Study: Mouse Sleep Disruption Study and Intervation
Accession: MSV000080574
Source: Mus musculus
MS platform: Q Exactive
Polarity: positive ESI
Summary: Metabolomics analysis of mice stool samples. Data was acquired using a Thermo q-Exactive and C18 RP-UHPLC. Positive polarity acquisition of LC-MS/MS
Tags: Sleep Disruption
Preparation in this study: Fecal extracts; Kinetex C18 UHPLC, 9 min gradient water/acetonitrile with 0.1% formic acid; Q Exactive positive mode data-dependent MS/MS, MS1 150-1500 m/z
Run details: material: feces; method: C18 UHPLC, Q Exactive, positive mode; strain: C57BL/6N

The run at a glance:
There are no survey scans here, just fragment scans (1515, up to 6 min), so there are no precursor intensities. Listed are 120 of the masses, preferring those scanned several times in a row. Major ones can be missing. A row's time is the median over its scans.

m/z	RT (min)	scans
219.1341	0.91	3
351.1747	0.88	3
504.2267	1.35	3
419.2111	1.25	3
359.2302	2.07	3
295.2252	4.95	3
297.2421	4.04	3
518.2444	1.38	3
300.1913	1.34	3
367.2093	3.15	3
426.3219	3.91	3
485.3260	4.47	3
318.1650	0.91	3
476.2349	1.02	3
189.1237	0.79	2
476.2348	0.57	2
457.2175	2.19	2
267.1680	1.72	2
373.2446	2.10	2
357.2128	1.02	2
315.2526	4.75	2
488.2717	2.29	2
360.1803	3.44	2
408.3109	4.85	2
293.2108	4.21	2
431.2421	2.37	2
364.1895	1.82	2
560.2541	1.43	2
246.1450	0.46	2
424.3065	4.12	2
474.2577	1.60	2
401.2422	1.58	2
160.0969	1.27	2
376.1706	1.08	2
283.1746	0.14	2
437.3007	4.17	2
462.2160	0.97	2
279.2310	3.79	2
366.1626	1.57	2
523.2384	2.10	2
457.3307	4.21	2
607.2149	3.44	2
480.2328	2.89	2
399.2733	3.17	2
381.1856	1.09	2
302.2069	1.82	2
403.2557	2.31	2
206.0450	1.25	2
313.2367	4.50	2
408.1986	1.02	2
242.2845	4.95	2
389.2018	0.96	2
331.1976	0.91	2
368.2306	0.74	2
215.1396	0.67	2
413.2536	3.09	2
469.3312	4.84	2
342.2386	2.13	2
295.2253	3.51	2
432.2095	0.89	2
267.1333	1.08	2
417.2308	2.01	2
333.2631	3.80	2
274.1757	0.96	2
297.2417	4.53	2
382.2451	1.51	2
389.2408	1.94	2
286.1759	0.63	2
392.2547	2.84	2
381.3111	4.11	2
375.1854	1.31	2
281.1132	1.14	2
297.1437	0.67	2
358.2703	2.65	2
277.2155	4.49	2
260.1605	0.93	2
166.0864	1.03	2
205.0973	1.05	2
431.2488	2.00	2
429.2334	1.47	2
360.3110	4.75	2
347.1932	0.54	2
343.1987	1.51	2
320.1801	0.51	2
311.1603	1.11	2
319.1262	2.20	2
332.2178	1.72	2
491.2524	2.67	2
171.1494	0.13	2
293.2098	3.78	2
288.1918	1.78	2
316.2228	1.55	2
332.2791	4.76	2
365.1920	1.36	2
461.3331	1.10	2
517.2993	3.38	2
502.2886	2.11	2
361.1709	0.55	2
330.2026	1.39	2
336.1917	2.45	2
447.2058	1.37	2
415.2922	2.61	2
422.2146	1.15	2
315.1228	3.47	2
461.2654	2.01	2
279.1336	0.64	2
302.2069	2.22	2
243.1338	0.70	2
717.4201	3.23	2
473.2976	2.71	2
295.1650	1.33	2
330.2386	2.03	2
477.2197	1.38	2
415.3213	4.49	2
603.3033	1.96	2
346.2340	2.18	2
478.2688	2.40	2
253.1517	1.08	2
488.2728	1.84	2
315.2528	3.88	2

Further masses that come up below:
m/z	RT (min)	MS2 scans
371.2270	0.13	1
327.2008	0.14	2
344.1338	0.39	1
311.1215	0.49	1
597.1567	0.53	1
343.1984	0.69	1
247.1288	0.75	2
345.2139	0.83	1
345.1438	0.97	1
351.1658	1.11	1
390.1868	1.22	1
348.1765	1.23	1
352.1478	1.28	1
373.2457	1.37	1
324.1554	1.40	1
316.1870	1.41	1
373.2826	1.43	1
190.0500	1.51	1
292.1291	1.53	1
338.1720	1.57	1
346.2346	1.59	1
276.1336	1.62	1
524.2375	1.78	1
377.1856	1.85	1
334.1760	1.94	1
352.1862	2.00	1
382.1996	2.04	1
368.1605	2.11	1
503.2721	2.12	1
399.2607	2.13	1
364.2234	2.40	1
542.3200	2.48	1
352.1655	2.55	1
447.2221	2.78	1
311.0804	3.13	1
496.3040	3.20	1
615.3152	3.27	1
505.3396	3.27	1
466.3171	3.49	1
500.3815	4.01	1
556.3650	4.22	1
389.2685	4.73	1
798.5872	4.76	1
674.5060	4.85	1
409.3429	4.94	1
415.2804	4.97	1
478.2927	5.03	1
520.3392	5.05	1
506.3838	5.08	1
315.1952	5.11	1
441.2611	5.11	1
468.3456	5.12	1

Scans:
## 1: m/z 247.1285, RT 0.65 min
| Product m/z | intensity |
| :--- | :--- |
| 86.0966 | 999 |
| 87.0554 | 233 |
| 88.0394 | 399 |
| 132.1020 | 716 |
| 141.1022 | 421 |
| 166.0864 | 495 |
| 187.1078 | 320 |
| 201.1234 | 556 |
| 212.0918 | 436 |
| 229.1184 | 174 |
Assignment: Putatively aspartylleucine (C10H18N2O5, [M+H]+): CC(C)CC(NC(=O)C(N)CC(=O)O)C(=O)O A positional isomer or stereoisomer could give the same spectrum. (Organic acids and derivatives > Carboxylic acids and derivatives).
Assigned peaks: 229.1184 = C10H17N2O4+ (H2O lost); 212.0918 = C10H14NO4+ (H2O + NH3 lost); 201.1234 = C9H17N2O3+ (CH2O2 lost); 187.1078 = C8H15N2O3+ (C2H4O2 lost); 166.0864 = C9H12NO2+; 141.1022 = C7H13N2O+; 132.1020 = C6H14NO2+; 88.0394 = C3H6NO2+; 87.0554 = C3H7N2O+; 86.0966 = C5H12N+

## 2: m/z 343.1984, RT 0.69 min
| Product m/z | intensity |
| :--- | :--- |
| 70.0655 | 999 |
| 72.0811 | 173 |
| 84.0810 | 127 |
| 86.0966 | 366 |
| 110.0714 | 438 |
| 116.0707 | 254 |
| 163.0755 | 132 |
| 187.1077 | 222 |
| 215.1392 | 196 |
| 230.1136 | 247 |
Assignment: Tentatively Leu-Asn-Pro, CC(C)CC(N)C(=O)NC(CC(N)=O)C(=O)N1CCCC1C(=O)O or a related isomer (C15H26N4O5, [M+H]+).
Assigned peaks: 230.1136 = C9H16N3O4+; 215.1392 = C10H19N2O3+; 187.1077 = C8H15N2O3+; 163.0755 = C10H11O2+; 116.0707 = C5H10NO2+; 110.0714 = C5H8N3+; 86.0966 = C5H12N+; 84.0810 = C5H10N+; 72.0811 = C4H10N+; 70.0655 = C4H8N+
Ranked candidates for C15H26N4O5 [M+H]+: 0.38 Leu-Asn-Pro, CC(C)CC(N)C(=O)NC(CC(N)=O)C(=O)N1CCCC1C(=O)O; 0.07 Ile-Asn-Pro, CCC(C)C(N)C(=O)NC(CC(N)=O)C(=O)N1CCCC1C(=O)O; 0.55 other

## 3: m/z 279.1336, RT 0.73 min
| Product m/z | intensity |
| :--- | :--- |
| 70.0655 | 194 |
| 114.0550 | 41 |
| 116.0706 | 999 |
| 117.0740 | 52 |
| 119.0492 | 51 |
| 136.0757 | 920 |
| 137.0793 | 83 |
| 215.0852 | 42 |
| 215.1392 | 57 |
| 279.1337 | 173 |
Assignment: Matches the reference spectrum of tyrosyl-proline. Formula C14H18N2O4, ion [M+H]+, structure NC(Cc1ccc(O)cc1)C(=O)N1CCCC1C(=O)O. Class: Organic acids and derivatives / Carboxylic acids and derivatives.
Assigned peaks: 279.1337 = precursor; 136.0757 = C8H10NO+ tyrosine immonium; 119.0492 = C8H7O+; 116.0706 = C5H10NO2+ (piece *N1CCCC1C(=O)O); 114.0550 = C5H8NO2+ (piece *N1CCCC1C(=O)O); 70.0655 = C4H8N+ pyrrolinium (proline/pyrrolidine immonium)

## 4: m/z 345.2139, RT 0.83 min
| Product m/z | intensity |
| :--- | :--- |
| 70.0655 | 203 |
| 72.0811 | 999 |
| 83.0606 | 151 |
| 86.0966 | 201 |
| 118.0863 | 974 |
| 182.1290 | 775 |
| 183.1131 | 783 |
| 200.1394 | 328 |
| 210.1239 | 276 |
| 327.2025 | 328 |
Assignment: Tentatively Gln-Val-Val, CC(C)C(NC(=O)C(NC(=O)C(N)CCC(N)=O)C(C)C)C(=O)O or a related isomer (C15H28N4O5, [M+H]+).
Assigned peaks: 327.2025 = C15H27N4O4+ (H2O lost); 210.1239 = C10H16N3O2+; 200.1394 = C9H18N3O2+; 183.1131 = C9H15N2O2+; 182.1290 = C9H16N3O+; 118.0863 = C5H12NO2+; 86.0966 = C5H12N+; 83.0606 = C4H7N2+; 72.0811 = C4H10N+; 70.0655 = C4H8N+
Ranked candidates for C15H28N4O5 [M+H]+: 0.39 Gln-Val-Val, CC(C)C(NC(=O)C(NC(=O)C(N)CCC(N)=O)C(C)C)C(=O)O; 0.61 other

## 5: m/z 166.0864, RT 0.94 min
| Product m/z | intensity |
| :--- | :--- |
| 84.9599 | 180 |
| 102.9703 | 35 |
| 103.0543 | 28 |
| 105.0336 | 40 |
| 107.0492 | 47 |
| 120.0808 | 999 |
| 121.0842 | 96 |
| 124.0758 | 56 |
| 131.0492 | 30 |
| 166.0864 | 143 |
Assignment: Formula C9H11NO2, ion [M+H]+. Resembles Phenylalanine (NC(Cc1ccccc1)C(=O)O) but not peak for peak; possibly an isomer. Compound class: Organic acids and derivatives / Carboxylic acids and derivatives.
Assigned peaks: 166.0864 = precursor; 131.0492 = C9H7O+ (H2O + NH3 lost); 107.0492 = C7H7O+ (C2H5NO lost); 103.0543 = C8H7+ (CH5NO2 lost)

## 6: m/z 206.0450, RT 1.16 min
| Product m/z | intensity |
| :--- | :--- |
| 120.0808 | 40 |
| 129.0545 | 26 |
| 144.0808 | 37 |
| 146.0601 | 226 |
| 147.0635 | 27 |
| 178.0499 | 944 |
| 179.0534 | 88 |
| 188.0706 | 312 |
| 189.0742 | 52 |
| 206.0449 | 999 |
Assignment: Likely xanthurenic acid, O=C(O)c1cc(O)c2cccc(O)c2n1 (C10H7NO4, [M+H]+). Likely class: Quinolines and derivatives.
Assigned peaks: 206.0449 = precursor; 178.0499 = C9H8NO3+ (CO lost)
Ranked candidates for C10H7NO4 [M+H]+: 0.75 xanthurenic acid, O=C(O)c1cc(O)c2cccc(O)c2n1; 0.25 other

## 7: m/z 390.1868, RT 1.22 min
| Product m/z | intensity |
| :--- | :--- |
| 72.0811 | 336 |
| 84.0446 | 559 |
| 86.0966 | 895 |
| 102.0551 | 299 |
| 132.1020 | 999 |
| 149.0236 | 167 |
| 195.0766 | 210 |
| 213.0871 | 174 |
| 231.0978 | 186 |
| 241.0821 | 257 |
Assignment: Tentatively Glu-Glu-Leu, CC(C)CC(NC(=O)C(CCC(=O)O)NC(=O)C(N)CCC(=O)O)C(=O)O or a related isomer (C16H27N3O8, [M+H]+). Likely class: Polypeptides.
Assigned peaks: 241.0821 = C10H13N2O5+; 231.0978 = C9H15N2O5+; 213.0871 = C9H13N2O4+; 195.0766 = C9H11N2O3+; 149.0236 = C8H5O3+; 132.1020 = C6H14NO2+; 102.0551 = C4H8NO2+; 86.0966 = C5H12N+; 84.0446 = C4H6NO+; 72.0811 = C4H10N+
Ranked candidates for C16H27N3O8 [M+H]+: 0.34 Glu-Glu-Leu, CC(C)CC(NC(=O)C(CCC(=O)O)NC(=O)C(N)CCC(=O)O)C(=O)O; 0.10 Glu-Glu-Ile, CCC(C)C(NC(=O)C(CCC(=O)O)NC(=O)C(N)CCC(=O)O)C(=O)O; 0.56 other

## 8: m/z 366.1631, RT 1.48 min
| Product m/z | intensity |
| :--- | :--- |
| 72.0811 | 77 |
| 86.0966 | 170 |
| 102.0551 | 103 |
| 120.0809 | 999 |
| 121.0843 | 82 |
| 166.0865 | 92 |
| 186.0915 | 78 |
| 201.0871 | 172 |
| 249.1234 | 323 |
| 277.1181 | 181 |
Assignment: Tentatively Asp-Pro-Ile, CCC(C)C(NC(=O)C1CCCN1C(=O)C(N)CC(=O)O)C(=O)O or a related isomer (C15H25N3O6, [M+Na]+). Another ion of the same compound would help confirm this.
Assigned peaks: 277.1181 = C14H17N2O4+; 249.1234 = C13H17N2O3+; 201.0871 = C8H13N2O4+; 186.0915 = C12H12NO+; 166.0865 = C9H12NO2+; 102.0551 = C4H8NO2+; 86.0966 = C5H12N+; 72.0811 = C4H10N+

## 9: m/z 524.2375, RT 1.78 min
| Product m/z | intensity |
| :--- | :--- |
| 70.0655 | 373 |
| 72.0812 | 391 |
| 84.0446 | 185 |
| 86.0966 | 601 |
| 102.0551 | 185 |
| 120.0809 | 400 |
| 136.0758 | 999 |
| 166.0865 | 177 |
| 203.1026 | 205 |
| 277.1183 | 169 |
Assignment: Tentatively CC(C)CC(NC(=O)C(N)Cc1ccc(O)cc1)C(=O)NC(CC(=O)O)C(=O)NC(CC(N)=O)C(=O)O or a related isomer (C23H33N5O9, [M+H]+). Likely class: Polypeptides.
Assigned peaks: 277.1183 = C14H17N2O4+; 203.1026 = C8H15N2O4+; 166.0865 = C9H12NO2+; 136.0758 = C8H10NO+; 102.0551 = C4H8NO2+; 86.0966 = C5H12N+; 84.0446 = C4H6NO+; 72.0812 = C4H10N+; 70.0655 = C4H8N+

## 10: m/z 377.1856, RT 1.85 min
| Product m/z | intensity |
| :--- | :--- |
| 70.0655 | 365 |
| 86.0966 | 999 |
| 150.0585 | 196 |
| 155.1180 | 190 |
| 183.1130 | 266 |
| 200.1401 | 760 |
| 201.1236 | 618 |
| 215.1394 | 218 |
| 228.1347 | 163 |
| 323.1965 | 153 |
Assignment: Tentatively Asn-Met-Ile, CCC(C)C(NC(=O)C(CCSC)NC(=O)C(N)CC(N)=O)C(=O)O or a related isomer (C15H28N4O5S, [M+H]+).
Assigned peaks: 228.1347 = C10H18N3O3+; 215.1394 = C10H19N2O3+; 201.1236 = C9H17N2O3+; 200.1401 = C9H18N3O2+; 183.1130 = C9H15N2O2+; 155.1180 = C8H15N2O+; 150.0585 = C5H12NO2S+; 86.0966 = C5H12N+; 70.0655 = C4H8N+

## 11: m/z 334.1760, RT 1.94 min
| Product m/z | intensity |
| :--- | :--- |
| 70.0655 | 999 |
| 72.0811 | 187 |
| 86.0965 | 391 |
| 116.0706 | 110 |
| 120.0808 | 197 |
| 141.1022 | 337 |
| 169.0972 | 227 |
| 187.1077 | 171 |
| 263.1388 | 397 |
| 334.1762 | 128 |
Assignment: Tentatively Ala-Phe-Pro, CC(N)C(=O)NC(Cc1ccccc1)C(=O)N1CCCC1C(=O)O or a related isomer (C17H23N3O4, [M+H]+).
Assigned peaks: 334.1762 = precursor; 263.1388 = C14H19N2O3+ (C3H5NO lost); 187.1077 = C8H15N2O3+; 169.0972 = C8H13N2O2+; 141.1022 = C7H13N2O+; 116.0706 = C5H10NO2+; 86.0965 = C5H12N+; 72.0811 = C4H10N+; 70.0655 = C4H8N+
Ranked candidates for C17H23N3O4 [M+H]+: 0.25 Ala-Phe-Pro, CC(N)C(=O)NC(Cc1ccccc1)C(=O)N1CCCC1C(=O)O; 0.22 Ala-Pro-Phe, CC(N)C(=O)N1CCCC1C(=O)NC(Cc1ccccc1)C(=O)O; 0.53 other

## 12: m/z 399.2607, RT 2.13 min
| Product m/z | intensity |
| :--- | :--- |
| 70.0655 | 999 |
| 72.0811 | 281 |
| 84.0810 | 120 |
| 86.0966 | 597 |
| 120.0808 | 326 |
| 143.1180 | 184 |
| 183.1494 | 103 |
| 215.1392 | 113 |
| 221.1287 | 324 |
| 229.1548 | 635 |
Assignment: Tentatively CCC(C)C(NC(=O)C1CCCN1C(=O)C(NC(=O)C(C)N)C(C)C)C(=O)O or a related isomer (C19H34N4O5, [M+H]+). Likely class: Polypeptides.
Assigned peaks: 229.1548 = C11H21N2O3+; 221.1287 = C12H17N2O2+; 215.1392 = C10H19N2O3+; 183.1494 = C10H19N2O+; 143.1180 = C7H15N2O+; 86.0966 = C5H12N+; 84.0810 = C5H10N+; 72.0811 = C4H10N+; 70.0655 = C4H8N+
Ranked candidates for C19H34N4O5 [M+H]+: 0.12 CCC(C)C(NC(=O)C1CCCN1C(=O)C(NC(=O)C(C)N)C(C)C)C(=O)O; 0.04 CCC(C)C(NC(=O)C1CCCN1C(=O)C(C)NC(=O)C(N)C(C)C)C(=O)O (in silico); 0.84 other

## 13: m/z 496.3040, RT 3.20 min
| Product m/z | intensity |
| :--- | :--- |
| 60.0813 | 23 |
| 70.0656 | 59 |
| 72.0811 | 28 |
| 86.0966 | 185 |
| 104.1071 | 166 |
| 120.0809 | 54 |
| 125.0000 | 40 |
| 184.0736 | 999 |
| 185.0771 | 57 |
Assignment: Lipid PC 15:0 (C23H46NO8P, [M+H]+); chains and positions are not fixed.
Assigned peaks: 184.0736 = C5H15NO4P+; 125.0000 = C2H6O4P+; 104.1071 = C5H14NO+; 86.0966 = C5H12N+; 70.0656 = C4H8N+

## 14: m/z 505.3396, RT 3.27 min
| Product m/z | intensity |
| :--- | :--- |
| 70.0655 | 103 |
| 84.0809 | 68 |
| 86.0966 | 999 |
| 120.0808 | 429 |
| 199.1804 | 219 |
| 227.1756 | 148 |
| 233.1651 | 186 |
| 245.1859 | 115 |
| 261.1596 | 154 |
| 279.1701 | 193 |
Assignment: Tentatively CC(C)CC(N)C(=O)NC(CC(C)C)C(=O)NC(CC(C)C)C(=O)NC(Cc1ccccc1)C(=O)O or a related isomer (C27H44N4O5, [M+H]+). Likely class: Polypeptides.
Assigned peaks: 279.1701 = C15H23N2O3+; 261.1596 = C15H21N2O2+; 245.1859 = C12H25N2O3+; 233.1651 = C14H21N2O+; 227.1756 = C12H23N2O2+; 199.1804 = C11H23N2O+; 86.0966 = C5H12N+; 84.0809 = C5H10N+; 70.0655 = C4H8N+
Ranked candidates for C27H44N4O5 [M+H]+: 0.15 CC(C)CC(N)C(=O)NC(CC(C)C)C(=O)NC(CC(C)C)C(=O)NC(Cc1ccccc1)C(=O)O; 0.06 CCC(C)C(N)C(=O)NC(C(=O)NC(C(=O)NC(Cc1ccccc1)C(=O)O)C(C)CC)C(C)CC; 0.79 other

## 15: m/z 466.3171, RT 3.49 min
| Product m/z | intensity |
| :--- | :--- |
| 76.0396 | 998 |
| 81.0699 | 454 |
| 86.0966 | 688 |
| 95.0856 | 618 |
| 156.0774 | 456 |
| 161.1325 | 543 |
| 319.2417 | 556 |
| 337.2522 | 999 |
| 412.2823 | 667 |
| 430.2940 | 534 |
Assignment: [M+H]+ of C26H43NO6; probably glycohyocholic acid, CC(CCC(=O)NCC(=O)O)C1CCC2C3C(O)C(O)C4CC(O)CCC4(C)C3CCC12C or a near isomer. Likely class: Steroids and steroid derivatives.
Assigned peaks: 430.2940 = C26H40NO4+ (2 H2O lost); 412.2823 = C23H40O6+•; 337.2522 = C24H33O+; 319.2417 = C24H31+; 161.1325 = C12H17+; 95.0856 = C7H11+; 86.0966 = C5H12N+; 81.0699 = C6H9+; 76.0396 = C2H6NO2+
Ranked candidates for C26H43NO6 [M+H]+: 0.18 glycohyocholic acid, CC(CCC(=O)NCC(=O)O)C1CCC2C3C(O)C(O)C4CC(O)CCC4(C)C3CCC12C; 0.06 CC(CCC(=O)NCC(=O)O)C1CCC2C3(O)CCC4CC(O)CCC4(C)C3CC(O)C12C; 0.05 CC(CCC(=O)NCC(=O)O)C1CCC2C3CC(O)C4(O)CC(O)CCC4(C)C3CCC12C; 0.71 other

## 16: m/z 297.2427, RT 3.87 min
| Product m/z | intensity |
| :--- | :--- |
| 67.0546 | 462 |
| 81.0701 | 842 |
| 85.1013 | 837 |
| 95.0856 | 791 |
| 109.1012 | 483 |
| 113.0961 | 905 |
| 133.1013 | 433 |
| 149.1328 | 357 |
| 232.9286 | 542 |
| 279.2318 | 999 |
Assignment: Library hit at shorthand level: FA 18:1;O2 | C18H34O4 | [M+H-H2O]+. Belongs to fatty acid.
Assigned peaks: 279.2318 = C18H31O2+ (H2O lost); 149.1328 = C11H17+; 133.1013 = C10H13+; 113.0961 = C7H13O+; 109.1012 = C8H13+; 95.0856 = C7H11+; 85.1013 = C6H13+; 81.0701 = C6H9+; 67.0546 = C5H7+

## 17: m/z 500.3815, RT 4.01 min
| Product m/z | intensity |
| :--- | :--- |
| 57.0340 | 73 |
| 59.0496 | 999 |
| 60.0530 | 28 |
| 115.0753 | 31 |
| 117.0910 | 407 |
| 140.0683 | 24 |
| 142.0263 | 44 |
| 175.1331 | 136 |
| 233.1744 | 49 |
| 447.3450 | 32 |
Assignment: Likely PPG (8), CC(O)COC(C)COC(C)COC(C)COC(C)COC(C)COC(C)COC(C)CO (C24H50O9, [M+NH4]+). Likely class: Organooxygen compounds.
Assigned peaks: 233.1744 = C12H25O4+; 175.1331 = C9H19O3+; 117.0910 = C6H13O2+; 59.0496 = C3H7O+; 57.0340 = C3H5O+
Ranked candidates for C24H50O9 [M+NH4]+: 0.72 PPG (8), CC(O)COC(C)COC(C)COC(C)COC(C)COC(C)COC(C)COC(C)CO; 0.06 CC(O)COC(C)COC(C)COC(C)COCC(C)OCC(C)OCC(C)OCC(C)O; 0.22 other

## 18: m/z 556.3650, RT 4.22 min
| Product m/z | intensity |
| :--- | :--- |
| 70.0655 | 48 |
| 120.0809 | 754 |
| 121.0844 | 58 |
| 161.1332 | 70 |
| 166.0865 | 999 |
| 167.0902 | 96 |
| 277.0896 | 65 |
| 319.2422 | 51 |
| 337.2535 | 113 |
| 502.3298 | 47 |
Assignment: Phe-CA, CC(CCC(=O)NC(Cc1ccccc1)C(=O)O)C1CCC2C3C(O)CC4CC(O)CCC4(C)C3CC(O)C12C or a close isomer (C33H49NO6, [M+H]+). Likely class: Steroids and steroid derivatives.
Assigned peaks: 337.2535 = C24H33O+; 319.2422 = C24H31+; 166.0865 = C9H12NO2+; 161.1332 = C12H17+; 70.0655 = C4H8N+

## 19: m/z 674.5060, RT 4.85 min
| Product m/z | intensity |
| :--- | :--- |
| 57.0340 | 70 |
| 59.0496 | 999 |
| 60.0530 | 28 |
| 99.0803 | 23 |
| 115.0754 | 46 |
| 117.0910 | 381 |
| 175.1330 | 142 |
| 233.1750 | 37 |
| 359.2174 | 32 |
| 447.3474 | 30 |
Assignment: PPG (11), CC(O)COC(C)COC(C)COC(C)COC(C)COC(C)COC(C)COC(C)COC(C)COC(C)COC(C)CO; C33H68O12, [M+NH4]+. No standard was run. Likely class: Organooxygen compounds.
Assigned peaks: 175.1330 = C9H19O3+; 117.0910 = C6H13O2+; 115.0754 = C6H11O2+; 59.0496 = C3H7O+; 57.0340 = C3H5O+
Ranked candidates for C33H68O12 [M+NH4]+: 0.94 PPG (11), CC(O)COC(C)COC(C)COC(C)COC(C)COC(C)COC(C)COC(C)COC(C)COC(C)COC(C)CO; 0.06 other

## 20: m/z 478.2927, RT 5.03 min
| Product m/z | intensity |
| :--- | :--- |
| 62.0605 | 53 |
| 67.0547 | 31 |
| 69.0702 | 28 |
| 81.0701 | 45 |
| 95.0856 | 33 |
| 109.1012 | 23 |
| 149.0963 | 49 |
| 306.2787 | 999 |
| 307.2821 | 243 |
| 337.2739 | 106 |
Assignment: Tentatively GP-NAE 18:2, CCCCCC=CCC=CCCCCCCCC(=O)NCCOP(=O)(O)OCC(O)CO or a related isomer (C23H44NO7P, [M+H]+). Likely class: Glycerophospholipids.
Assigned peaks: 337.2739 = C21H37O3+; 306.2787 = C20H36NO+; 149.0963 = C10H13O+; 81.0701 = C6H9+; 62.0605 = C2H8NO+

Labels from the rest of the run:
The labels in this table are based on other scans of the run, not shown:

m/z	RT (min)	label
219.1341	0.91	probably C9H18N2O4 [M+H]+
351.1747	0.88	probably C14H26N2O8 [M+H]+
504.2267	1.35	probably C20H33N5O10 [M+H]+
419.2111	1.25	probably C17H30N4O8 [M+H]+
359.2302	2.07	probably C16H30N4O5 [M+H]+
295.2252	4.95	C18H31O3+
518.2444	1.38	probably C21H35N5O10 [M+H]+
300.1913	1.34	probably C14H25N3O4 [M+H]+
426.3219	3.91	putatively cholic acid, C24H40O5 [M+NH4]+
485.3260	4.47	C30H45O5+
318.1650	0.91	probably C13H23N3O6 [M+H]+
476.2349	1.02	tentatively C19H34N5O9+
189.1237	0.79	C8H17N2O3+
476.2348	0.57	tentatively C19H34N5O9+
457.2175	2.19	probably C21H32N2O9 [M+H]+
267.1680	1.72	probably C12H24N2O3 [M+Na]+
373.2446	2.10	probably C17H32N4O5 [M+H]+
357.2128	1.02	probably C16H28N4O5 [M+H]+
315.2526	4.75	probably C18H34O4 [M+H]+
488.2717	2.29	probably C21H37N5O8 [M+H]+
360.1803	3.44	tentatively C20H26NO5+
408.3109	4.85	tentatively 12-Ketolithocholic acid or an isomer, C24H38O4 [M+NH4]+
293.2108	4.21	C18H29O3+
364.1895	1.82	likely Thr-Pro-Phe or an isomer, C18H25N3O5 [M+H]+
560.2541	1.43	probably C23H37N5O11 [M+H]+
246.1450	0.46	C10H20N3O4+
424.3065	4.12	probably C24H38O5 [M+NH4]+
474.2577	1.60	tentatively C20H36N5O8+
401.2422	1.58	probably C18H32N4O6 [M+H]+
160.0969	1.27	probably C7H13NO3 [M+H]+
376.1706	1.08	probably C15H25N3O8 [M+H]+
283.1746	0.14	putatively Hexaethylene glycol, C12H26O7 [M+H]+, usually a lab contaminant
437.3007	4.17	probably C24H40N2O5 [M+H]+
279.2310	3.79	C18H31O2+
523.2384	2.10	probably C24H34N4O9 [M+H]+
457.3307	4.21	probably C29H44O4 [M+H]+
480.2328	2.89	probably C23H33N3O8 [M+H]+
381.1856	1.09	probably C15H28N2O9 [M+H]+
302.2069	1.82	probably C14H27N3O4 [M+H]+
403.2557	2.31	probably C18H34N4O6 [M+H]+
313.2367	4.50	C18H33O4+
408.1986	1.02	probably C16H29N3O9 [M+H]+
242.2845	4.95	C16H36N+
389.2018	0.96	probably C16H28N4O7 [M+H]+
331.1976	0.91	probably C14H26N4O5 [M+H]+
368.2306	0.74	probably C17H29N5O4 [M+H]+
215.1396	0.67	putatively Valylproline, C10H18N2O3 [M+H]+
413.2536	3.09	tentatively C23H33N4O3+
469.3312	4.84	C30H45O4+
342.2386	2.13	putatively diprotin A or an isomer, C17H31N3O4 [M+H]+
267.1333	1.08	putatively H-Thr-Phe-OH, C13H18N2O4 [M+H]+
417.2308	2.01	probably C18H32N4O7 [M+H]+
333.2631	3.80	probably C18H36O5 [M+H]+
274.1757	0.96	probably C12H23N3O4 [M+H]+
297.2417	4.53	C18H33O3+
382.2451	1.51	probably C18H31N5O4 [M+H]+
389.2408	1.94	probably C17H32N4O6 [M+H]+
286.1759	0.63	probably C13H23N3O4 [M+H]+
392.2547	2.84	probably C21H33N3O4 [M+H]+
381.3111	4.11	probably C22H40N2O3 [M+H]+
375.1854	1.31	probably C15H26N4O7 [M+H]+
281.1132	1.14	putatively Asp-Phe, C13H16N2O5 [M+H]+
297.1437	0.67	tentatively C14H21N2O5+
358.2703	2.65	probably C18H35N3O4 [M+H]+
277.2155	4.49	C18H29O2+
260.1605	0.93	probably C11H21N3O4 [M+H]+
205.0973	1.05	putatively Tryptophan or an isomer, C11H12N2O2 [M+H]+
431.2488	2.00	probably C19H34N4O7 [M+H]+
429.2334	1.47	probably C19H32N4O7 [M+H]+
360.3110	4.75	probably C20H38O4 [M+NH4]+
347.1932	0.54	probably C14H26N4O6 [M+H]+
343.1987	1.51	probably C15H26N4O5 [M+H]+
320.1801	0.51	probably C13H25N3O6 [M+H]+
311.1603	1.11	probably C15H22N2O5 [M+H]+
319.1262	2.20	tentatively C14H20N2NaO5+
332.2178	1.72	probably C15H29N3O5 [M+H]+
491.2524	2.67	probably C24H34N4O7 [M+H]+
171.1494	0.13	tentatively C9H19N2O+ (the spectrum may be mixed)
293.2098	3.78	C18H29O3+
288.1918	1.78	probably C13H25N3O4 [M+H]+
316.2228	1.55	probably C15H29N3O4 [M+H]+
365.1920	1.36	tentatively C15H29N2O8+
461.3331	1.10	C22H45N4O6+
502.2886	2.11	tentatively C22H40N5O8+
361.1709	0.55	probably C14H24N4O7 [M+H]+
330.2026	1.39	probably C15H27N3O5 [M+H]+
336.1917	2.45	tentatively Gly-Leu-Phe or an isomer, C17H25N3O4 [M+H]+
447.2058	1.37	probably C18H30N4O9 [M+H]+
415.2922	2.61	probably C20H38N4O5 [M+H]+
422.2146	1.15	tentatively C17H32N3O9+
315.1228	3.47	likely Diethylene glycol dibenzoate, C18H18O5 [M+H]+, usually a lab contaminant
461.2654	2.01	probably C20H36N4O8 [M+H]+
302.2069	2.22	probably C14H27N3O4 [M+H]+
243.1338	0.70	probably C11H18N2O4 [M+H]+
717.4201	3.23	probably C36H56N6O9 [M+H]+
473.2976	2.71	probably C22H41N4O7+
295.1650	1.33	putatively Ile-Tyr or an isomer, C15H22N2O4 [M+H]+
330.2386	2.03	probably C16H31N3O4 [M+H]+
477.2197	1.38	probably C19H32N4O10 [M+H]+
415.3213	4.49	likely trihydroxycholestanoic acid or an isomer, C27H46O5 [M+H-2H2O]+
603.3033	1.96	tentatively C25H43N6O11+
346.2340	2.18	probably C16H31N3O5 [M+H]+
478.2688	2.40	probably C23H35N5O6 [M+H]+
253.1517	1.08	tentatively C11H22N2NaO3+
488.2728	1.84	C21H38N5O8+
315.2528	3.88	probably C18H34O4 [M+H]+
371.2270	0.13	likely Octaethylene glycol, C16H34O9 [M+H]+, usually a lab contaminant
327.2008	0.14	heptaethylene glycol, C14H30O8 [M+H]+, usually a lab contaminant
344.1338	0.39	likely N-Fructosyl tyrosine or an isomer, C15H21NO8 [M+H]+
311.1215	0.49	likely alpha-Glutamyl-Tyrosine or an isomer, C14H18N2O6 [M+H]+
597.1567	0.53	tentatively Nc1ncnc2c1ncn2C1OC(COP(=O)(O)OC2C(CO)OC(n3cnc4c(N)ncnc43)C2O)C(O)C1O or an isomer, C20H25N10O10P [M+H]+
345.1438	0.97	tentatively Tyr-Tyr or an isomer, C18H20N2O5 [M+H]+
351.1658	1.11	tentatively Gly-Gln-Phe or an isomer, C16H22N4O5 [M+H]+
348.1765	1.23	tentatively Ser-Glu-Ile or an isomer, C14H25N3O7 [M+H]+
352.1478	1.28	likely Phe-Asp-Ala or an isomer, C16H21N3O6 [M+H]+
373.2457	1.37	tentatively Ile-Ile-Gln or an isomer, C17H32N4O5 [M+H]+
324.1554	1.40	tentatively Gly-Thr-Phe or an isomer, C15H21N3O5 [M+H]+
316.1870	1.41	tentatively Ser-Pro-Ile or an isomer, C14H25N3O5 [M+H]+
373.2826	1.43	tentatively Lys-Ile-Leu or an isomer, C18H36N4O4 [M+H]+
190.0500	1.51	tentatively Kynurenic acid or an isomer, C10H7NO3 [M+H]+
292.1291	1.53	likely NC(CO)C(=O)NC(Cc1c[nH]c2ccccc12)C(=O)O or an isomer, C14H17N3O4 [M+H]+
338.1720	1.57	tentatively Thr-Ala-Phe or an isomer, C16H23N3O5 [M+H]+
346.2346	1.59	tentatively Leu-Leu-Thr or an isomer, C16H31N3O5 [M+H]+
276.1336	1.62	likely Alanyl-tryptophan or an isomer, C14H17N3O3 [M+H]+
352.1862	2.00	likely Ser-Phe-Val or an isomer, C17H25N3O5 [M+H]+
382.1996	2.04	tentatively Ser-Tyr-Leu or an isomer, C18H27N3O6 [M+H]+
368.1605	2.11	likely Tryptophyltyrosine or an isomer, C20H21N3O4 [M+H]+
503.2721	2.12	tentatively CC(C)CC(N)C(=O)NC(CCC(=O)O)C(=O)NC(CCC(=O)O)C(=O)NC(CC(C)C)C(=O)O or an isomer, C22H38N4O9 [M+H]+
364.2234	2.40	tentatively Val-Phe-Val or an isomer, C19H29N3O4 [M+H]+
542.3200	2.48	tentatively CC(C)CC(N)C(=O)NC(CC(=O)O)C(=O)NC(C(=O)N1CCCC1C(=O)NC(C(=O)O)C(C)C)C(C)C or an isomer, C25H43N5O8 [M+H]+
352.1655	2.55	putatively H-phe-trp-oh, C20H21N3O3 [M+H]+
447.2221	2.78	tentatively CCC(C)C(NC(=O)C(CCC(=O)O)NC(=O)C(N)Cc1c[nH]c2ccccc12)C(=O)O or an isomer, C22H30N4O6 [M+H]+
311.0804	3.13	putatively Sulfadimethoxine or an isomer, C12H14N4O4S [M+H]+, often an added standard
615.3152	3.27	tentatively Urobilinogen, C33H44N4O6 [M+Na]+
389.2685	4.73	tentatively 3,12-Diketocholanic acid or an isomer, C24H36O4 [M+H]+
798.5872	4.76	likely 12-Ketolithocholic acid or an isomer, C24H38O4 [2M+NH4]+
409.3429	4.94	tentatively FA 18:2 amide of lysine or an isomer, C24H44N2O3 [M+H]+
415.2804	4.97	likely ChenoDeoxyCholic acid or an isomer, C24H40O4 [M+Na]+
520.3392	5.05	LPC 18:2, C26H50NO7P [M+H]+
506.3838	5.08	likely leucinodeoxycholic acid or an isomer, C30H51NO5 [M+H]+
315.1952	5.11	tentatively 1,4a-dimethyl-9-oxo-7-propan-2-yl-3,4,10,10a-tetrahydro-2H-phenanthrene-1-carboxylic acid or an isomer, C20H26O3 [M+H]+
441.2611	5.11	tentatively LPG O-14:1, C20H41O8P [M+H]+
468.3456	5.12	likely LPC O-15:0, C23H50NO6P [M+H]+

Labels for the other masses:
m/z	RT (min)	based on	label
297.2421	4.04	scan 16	putatively FA 18:1;O2, C18H34O4 [M+H-H2O]+
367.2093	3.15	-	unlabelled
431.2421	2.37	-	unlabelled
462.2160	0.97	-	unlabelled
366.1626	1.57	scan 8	tentatively Asp-Pro-Ile or an isomer, C15H25N3O6 [M+Na]+
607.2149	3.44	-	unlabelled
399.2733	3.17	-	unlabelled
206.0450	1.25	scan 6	likely xanthurenic acid, C10H7NO4 [M+H]+
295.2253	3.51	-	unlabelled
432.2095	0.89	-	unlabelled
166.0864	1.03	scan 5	tentatively Phenylalanine or an isomer, C9H11NO2 [M+H]+
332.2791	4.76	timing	probably [M+NH4]+ of the molecule that gives 315.2526 (C18H34O4)
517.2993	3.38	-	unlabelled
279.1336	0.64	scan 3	putatively tyrosyl-proline, C14H18N2O4 [M+H]+
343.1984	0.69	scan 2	tentatively Leu-Asn-Pro or an isomer, C15H26N4O5 [M+H]+
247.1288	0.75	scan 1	putatively aspartylleucine or an isomer, C10H18N2O5 [M+H]+
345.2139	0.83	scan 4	tentatively Gln-Val-Val or an isomer, C15H28N4O5 [M+H]+
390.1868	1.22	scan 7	tentatively Glu-Glu-Leu or an isomer, C16H27N3O8 [M+H]+
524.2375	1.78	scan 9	tentatively CC(C)CC(NC(=O)C(N)Cc1ccc(O)cc1)C(=O)NC(CC(=O)O)C(=O)NC(CC(N)=O)C(=O)O or an isomer, C23H33N5O9 [M+H]+
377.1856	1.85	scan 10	tentatively Asn-Met-Ile or an isomer, C15H28N4O5S [M+H]+
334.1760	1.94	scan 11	tentatively Ala-Phe-Pro or an isomer, C17H23N3O4 [M+H]+
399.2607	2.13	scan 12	tentatively CCC(C)C(NC(=O)C1CCCN1C(=O)C(NC(=O)C(C)N)C(C)C)C(=O)O or an isomer, C19H34N4O5 [M+H]+
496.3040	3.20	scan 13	PC 15:0, C23H46NO8P [M+H]+
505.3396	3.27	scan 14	tentatively CC(C)CC(N)C(=O)NC(CC(C)C)C(=O)NC(CC(C)C)C(=O)NC(Cc1ccccc1)C(=O)O or an isomer, C27H44N4O5 [M+H]+
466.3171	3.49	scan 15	likely glycohyocholic acid or an isomer, C26H43NO6 [M+H]+
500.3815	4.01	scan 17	likely PPG (8), C24H50O9 [M+NH4]+, usually a lab contaminant
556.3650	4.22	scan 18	Phe-CA or an isomer, C33H49NO6 [M+H]+
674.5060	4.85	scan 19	PPG (11), C33H68O12 [M+NH4]+, usually a lab contaminant
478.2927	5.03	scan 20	tentatively GP-NAE 18:2 or an isomer, C23H44NO7P [M+H]+

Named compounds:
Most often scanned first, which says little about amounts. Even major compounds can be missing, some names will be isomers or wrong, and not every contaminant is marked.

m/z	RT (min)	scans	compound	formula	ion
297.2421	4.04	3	putatively FA 18:1;O2	C18H34O4	[M+H-H2O]+
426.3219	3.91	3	putatively cholic acid	C24H40O5	[M+NH4]+
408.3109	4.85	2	tentatively 12-Ketolithocholic acid or an isomer	C24H38O4	[M+NH4]+
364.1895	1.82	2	likely Thr-Pro-Phe or an isomer	C18H25N3O5	[M+H]+
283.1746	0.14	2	putatively Hexaethylene glycol, usually a lab contaminant	C12H26O7	[M+H]+
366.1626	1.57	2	tentatively Asp-Pro-Ile or an isomer	C15H25N3O6	[M+Na]+
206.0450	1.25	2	likely xanthurenic acid	C10H7NO4	[M+H]+
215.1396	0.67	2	putatively Valylproline	C10H18N2O3	[M+H]+
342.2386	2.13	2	putatively diprotin A or an isomer	C17H31N3O4	[M+H]+
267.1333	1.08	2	putatively H-Thr-Phe-OH	C13H18N2O4	[M+H]+
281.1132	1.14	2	putatively Asp-Phe	C13H16N2O5	[M+H]+
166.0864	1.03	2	tentatively Phenylalanine or an isomer	C9H11NO2	[M+H]+
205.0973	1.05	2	putatively Tryptophan or an isomer	C11H12N2O2	[M+H]+
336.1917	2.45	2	tentatively Gly-Leu-Phe or an isomer	C17H25N3O4	[M+H]+
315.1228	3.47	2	likely Diethylene glycol dibenzoate, usually a lab contaminant	C18H18O5	[M+H]+
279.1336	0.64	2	putatively tyrosyl-proline	C14H18N2O4	[M+H]+
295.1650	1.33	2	putatively Ile-Tyr or an isomer	C15H22N2O4	[M+H]+
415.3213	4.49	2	likely trihydroxycholestanoic acid or an isomer	C27H46O5	[M+H-2H2O]+
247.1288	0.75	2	putatively aspartylleucine or an isomer	C10H18N2O5	[M+H]+
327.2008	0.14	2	heptaethylene glycol, usually a lab contaminant	C14H30O8	[M+H]+
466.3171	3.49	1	likely glycohyocholic acid or an isomer	C26H43NO6	[M+H]+
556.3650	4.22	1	Phe-CA or an isomer	C33H49NO6	[M+H]+
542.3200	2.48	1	tentatively CC(C)CC(N)C(=O)NC(CC(=O)O)C(=O)NC(C(=O)N1CCCC1C(=O)NC(C(=O)O)C(C)C)C(C)C or an isomer	C25H43N5O8	[M+H]+
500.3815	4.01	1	likely PPG (8), usually a lab contaminant	C24H50O9	[M+NH4]+
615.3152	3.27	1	tentatively Urobilinogen	C33H44N4O6	[M+Na]+
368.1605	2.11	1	likely Tryptophyltyrosine or an isomer	C20H21N3O4	[M+H]+
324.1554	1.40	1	tentatively Gly-Thr-Phe or an isomer	C15H21N3O5	[M+H]+
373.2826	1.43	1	tentatively Lys-Ile-Leu or an isomer	C18H36N4O4	[M+H]+
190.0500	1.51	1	tentatively Kynurenic acid or an isomer	C10H7NO3	[M+H]+
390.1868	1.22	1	tentatively Glu-Glu-Leu or an isomer	C16H27N3O8	[M+H]+
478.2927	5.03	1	tentatively GP-NAE 18:2 or an isomer	C23H44NO7P	[M+H]+
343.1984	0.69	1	tentatively Leu-Asn-Pro or an isomer	C15H26N4O5	[M+H]+
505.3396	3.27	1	tentatively CC(C)CC(N)C(=O)NC(CC(C)C)C(=O)NC(CC(C)C)C(=O)NC(Cc1ccccc1)C(=O)O or an isomer	C27H44N4O5	[M+H]+
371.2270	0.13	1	likely Octaethylene glycol, usually a lab contaminant	C16H34O9	[M+H]+
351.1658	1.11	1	tentatively Gly-Gln-Phe or an isomer	C16H22N4O5	[M+H]+
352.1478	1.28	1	likely Phe-Asp-Ala or an isomer	C16H21N3O6	[M+H]+
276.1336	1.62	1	likely Alanyl-tryptophan or an isomer	C14H17N3O3	[M+H]+
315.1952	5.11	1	tentatively 1,4a-dimethyl-9-oxo-7-propan-2-yl-3,4,10,10a-tetrahydro-2H-phenanthrene-1-carboxylic acid or an isomer	C20H26O3	[M+H]+
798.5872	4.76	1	likely 12-Ketolithocholic acid or an isomer	C24H38O4	[2M+NH4]+
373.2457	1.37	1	tentatively Ile-Ile-Gln or an isomer	C17H32N4O5	[M+H]+
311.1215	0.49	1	likely alpha-Glutamyl-Tyrosine or an isomer	C14H18N2O6	[M+H]+
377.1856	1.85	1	tentatively Asn-Met-Ile or an isomer	C15H28N4O5S	[M+H]+
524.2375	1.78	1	tentatively CC(C)CC(NC(=O)C(N)Cc1ccc(O)cc1)C(=O)NC(CC(=O)O)C(=O)NC(CC(N)=O)C(=O)O or an isomer	C23H33N5O9	[M+H]+
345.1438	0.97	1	tentatively Tyr-Tyr or an isomer	C18H20N2O5	[M+H]+
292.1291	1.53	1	likely NC(CO)C(=O)NC(Cc1c[nH]c2ccccc12)C(=O)O or an isomer	C14H17N3O4	[M+H]+
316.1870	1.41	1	tentatively Ser-Pro-Ile or an isomer	C14H25N3O5	[M+H]+
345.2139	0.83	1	tentatively Gln-Val-Val or an isomer	C15H28N4O5	[M+H]+
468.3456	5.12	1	likely LPC O-15:0	C23H50NO6P	[M+H]+
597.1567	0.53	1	tentatively Nc1ncnc2c1ncn2C1OC(COP(=O)(O)OC2C(CO)OC(n3cnc4c(N)ncnc43)C2O)C(O)C1O or an isomer	C20H25N10O10P	[M+H]+
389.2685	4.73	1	tentatively 3,12-Diketocholanic acid or an isomer	C24H36O4	[M+H]+
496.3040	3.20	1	PC 15:0	C23H46NO8P	[M+H]+
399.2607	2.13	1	tentatively CCC(C)C(NC(=O)C1CCCN1C(=O)C(NC(=O)C(C)N)C(C)C)C(=O)O or an isomer	C19H34N4O5	[M+H]+
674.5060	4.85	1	PPG (11), usually a lab contaminant	C33H68O12	[M+NH4]+
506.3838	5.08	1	likely leucinodeoxycholic acid or an isomer	C30H51NO5	[M+H]+
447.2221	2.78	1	tentatively CCC(C)C(NC(=O)C(CCC(=O)O)NC(=O)C(N)Cc1c[nH]c2ccccc12)C(=O)O or an isomer	C22H30N4O6	[M+H]+
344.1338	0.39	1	likely N-Fructosyl tyrosine or an isomer	C15H21NO8	[M+H]+
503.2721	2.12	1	tentatively CC(C)CC(N)C(=O)NC(CCC(=O)O)C(=O)NC(CCC(=O)O)C(=O)NC(CC(C)C)C(=O)O or an isomer	C22H38N4O9	[M+H]+
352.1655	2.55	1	putatively H-phe-trp-oh	C20H21N3O3	[M+H]+
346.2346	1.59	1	tentatively Leu-Leu-Thr or an isomer	C16H31N3O5	[M+H]+
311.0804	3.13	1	putatively Sulfadimethoxine or an isomer, often an added standard	C12H14N4O4S	[M+H]+
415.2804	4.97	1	likely ChenoDeoxyCholic acid or an isomer	C24H40O4	[M+Na]+
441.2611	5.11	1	tentatively LPG O-14:1	C20H41O8P	[M+H]+
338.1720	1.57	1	tentatively Thr-Ala-Phe or an isomer	C16H23N3O5	[M+H]+
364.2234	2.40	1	tentatively Val-Phe-Val or an isomer	C19H29N3O4	[M+H]+
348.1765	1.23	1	tentatively Ser-Glu-Ile or an isomer	C14H25N3O7	[M+H]+
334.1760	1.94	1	tentatively Ala-Phe-Pro or an isomer	C17H23N3O4	[M+H]+
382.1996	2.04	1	tentatively Ser-Tyr-Leu or an isomer	C18H27N3O6	[M+H]+
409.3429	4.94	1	tentatively FA 18:2 amide of lysine or an isomer	C24H44N2O3	[M+H]+
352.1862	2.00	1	likely Ser-Phe-Val or an isomer	C17H25N3O5	[M+H]+
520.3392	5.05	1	LPC 18:2	C26H50NO7P	[M+H]+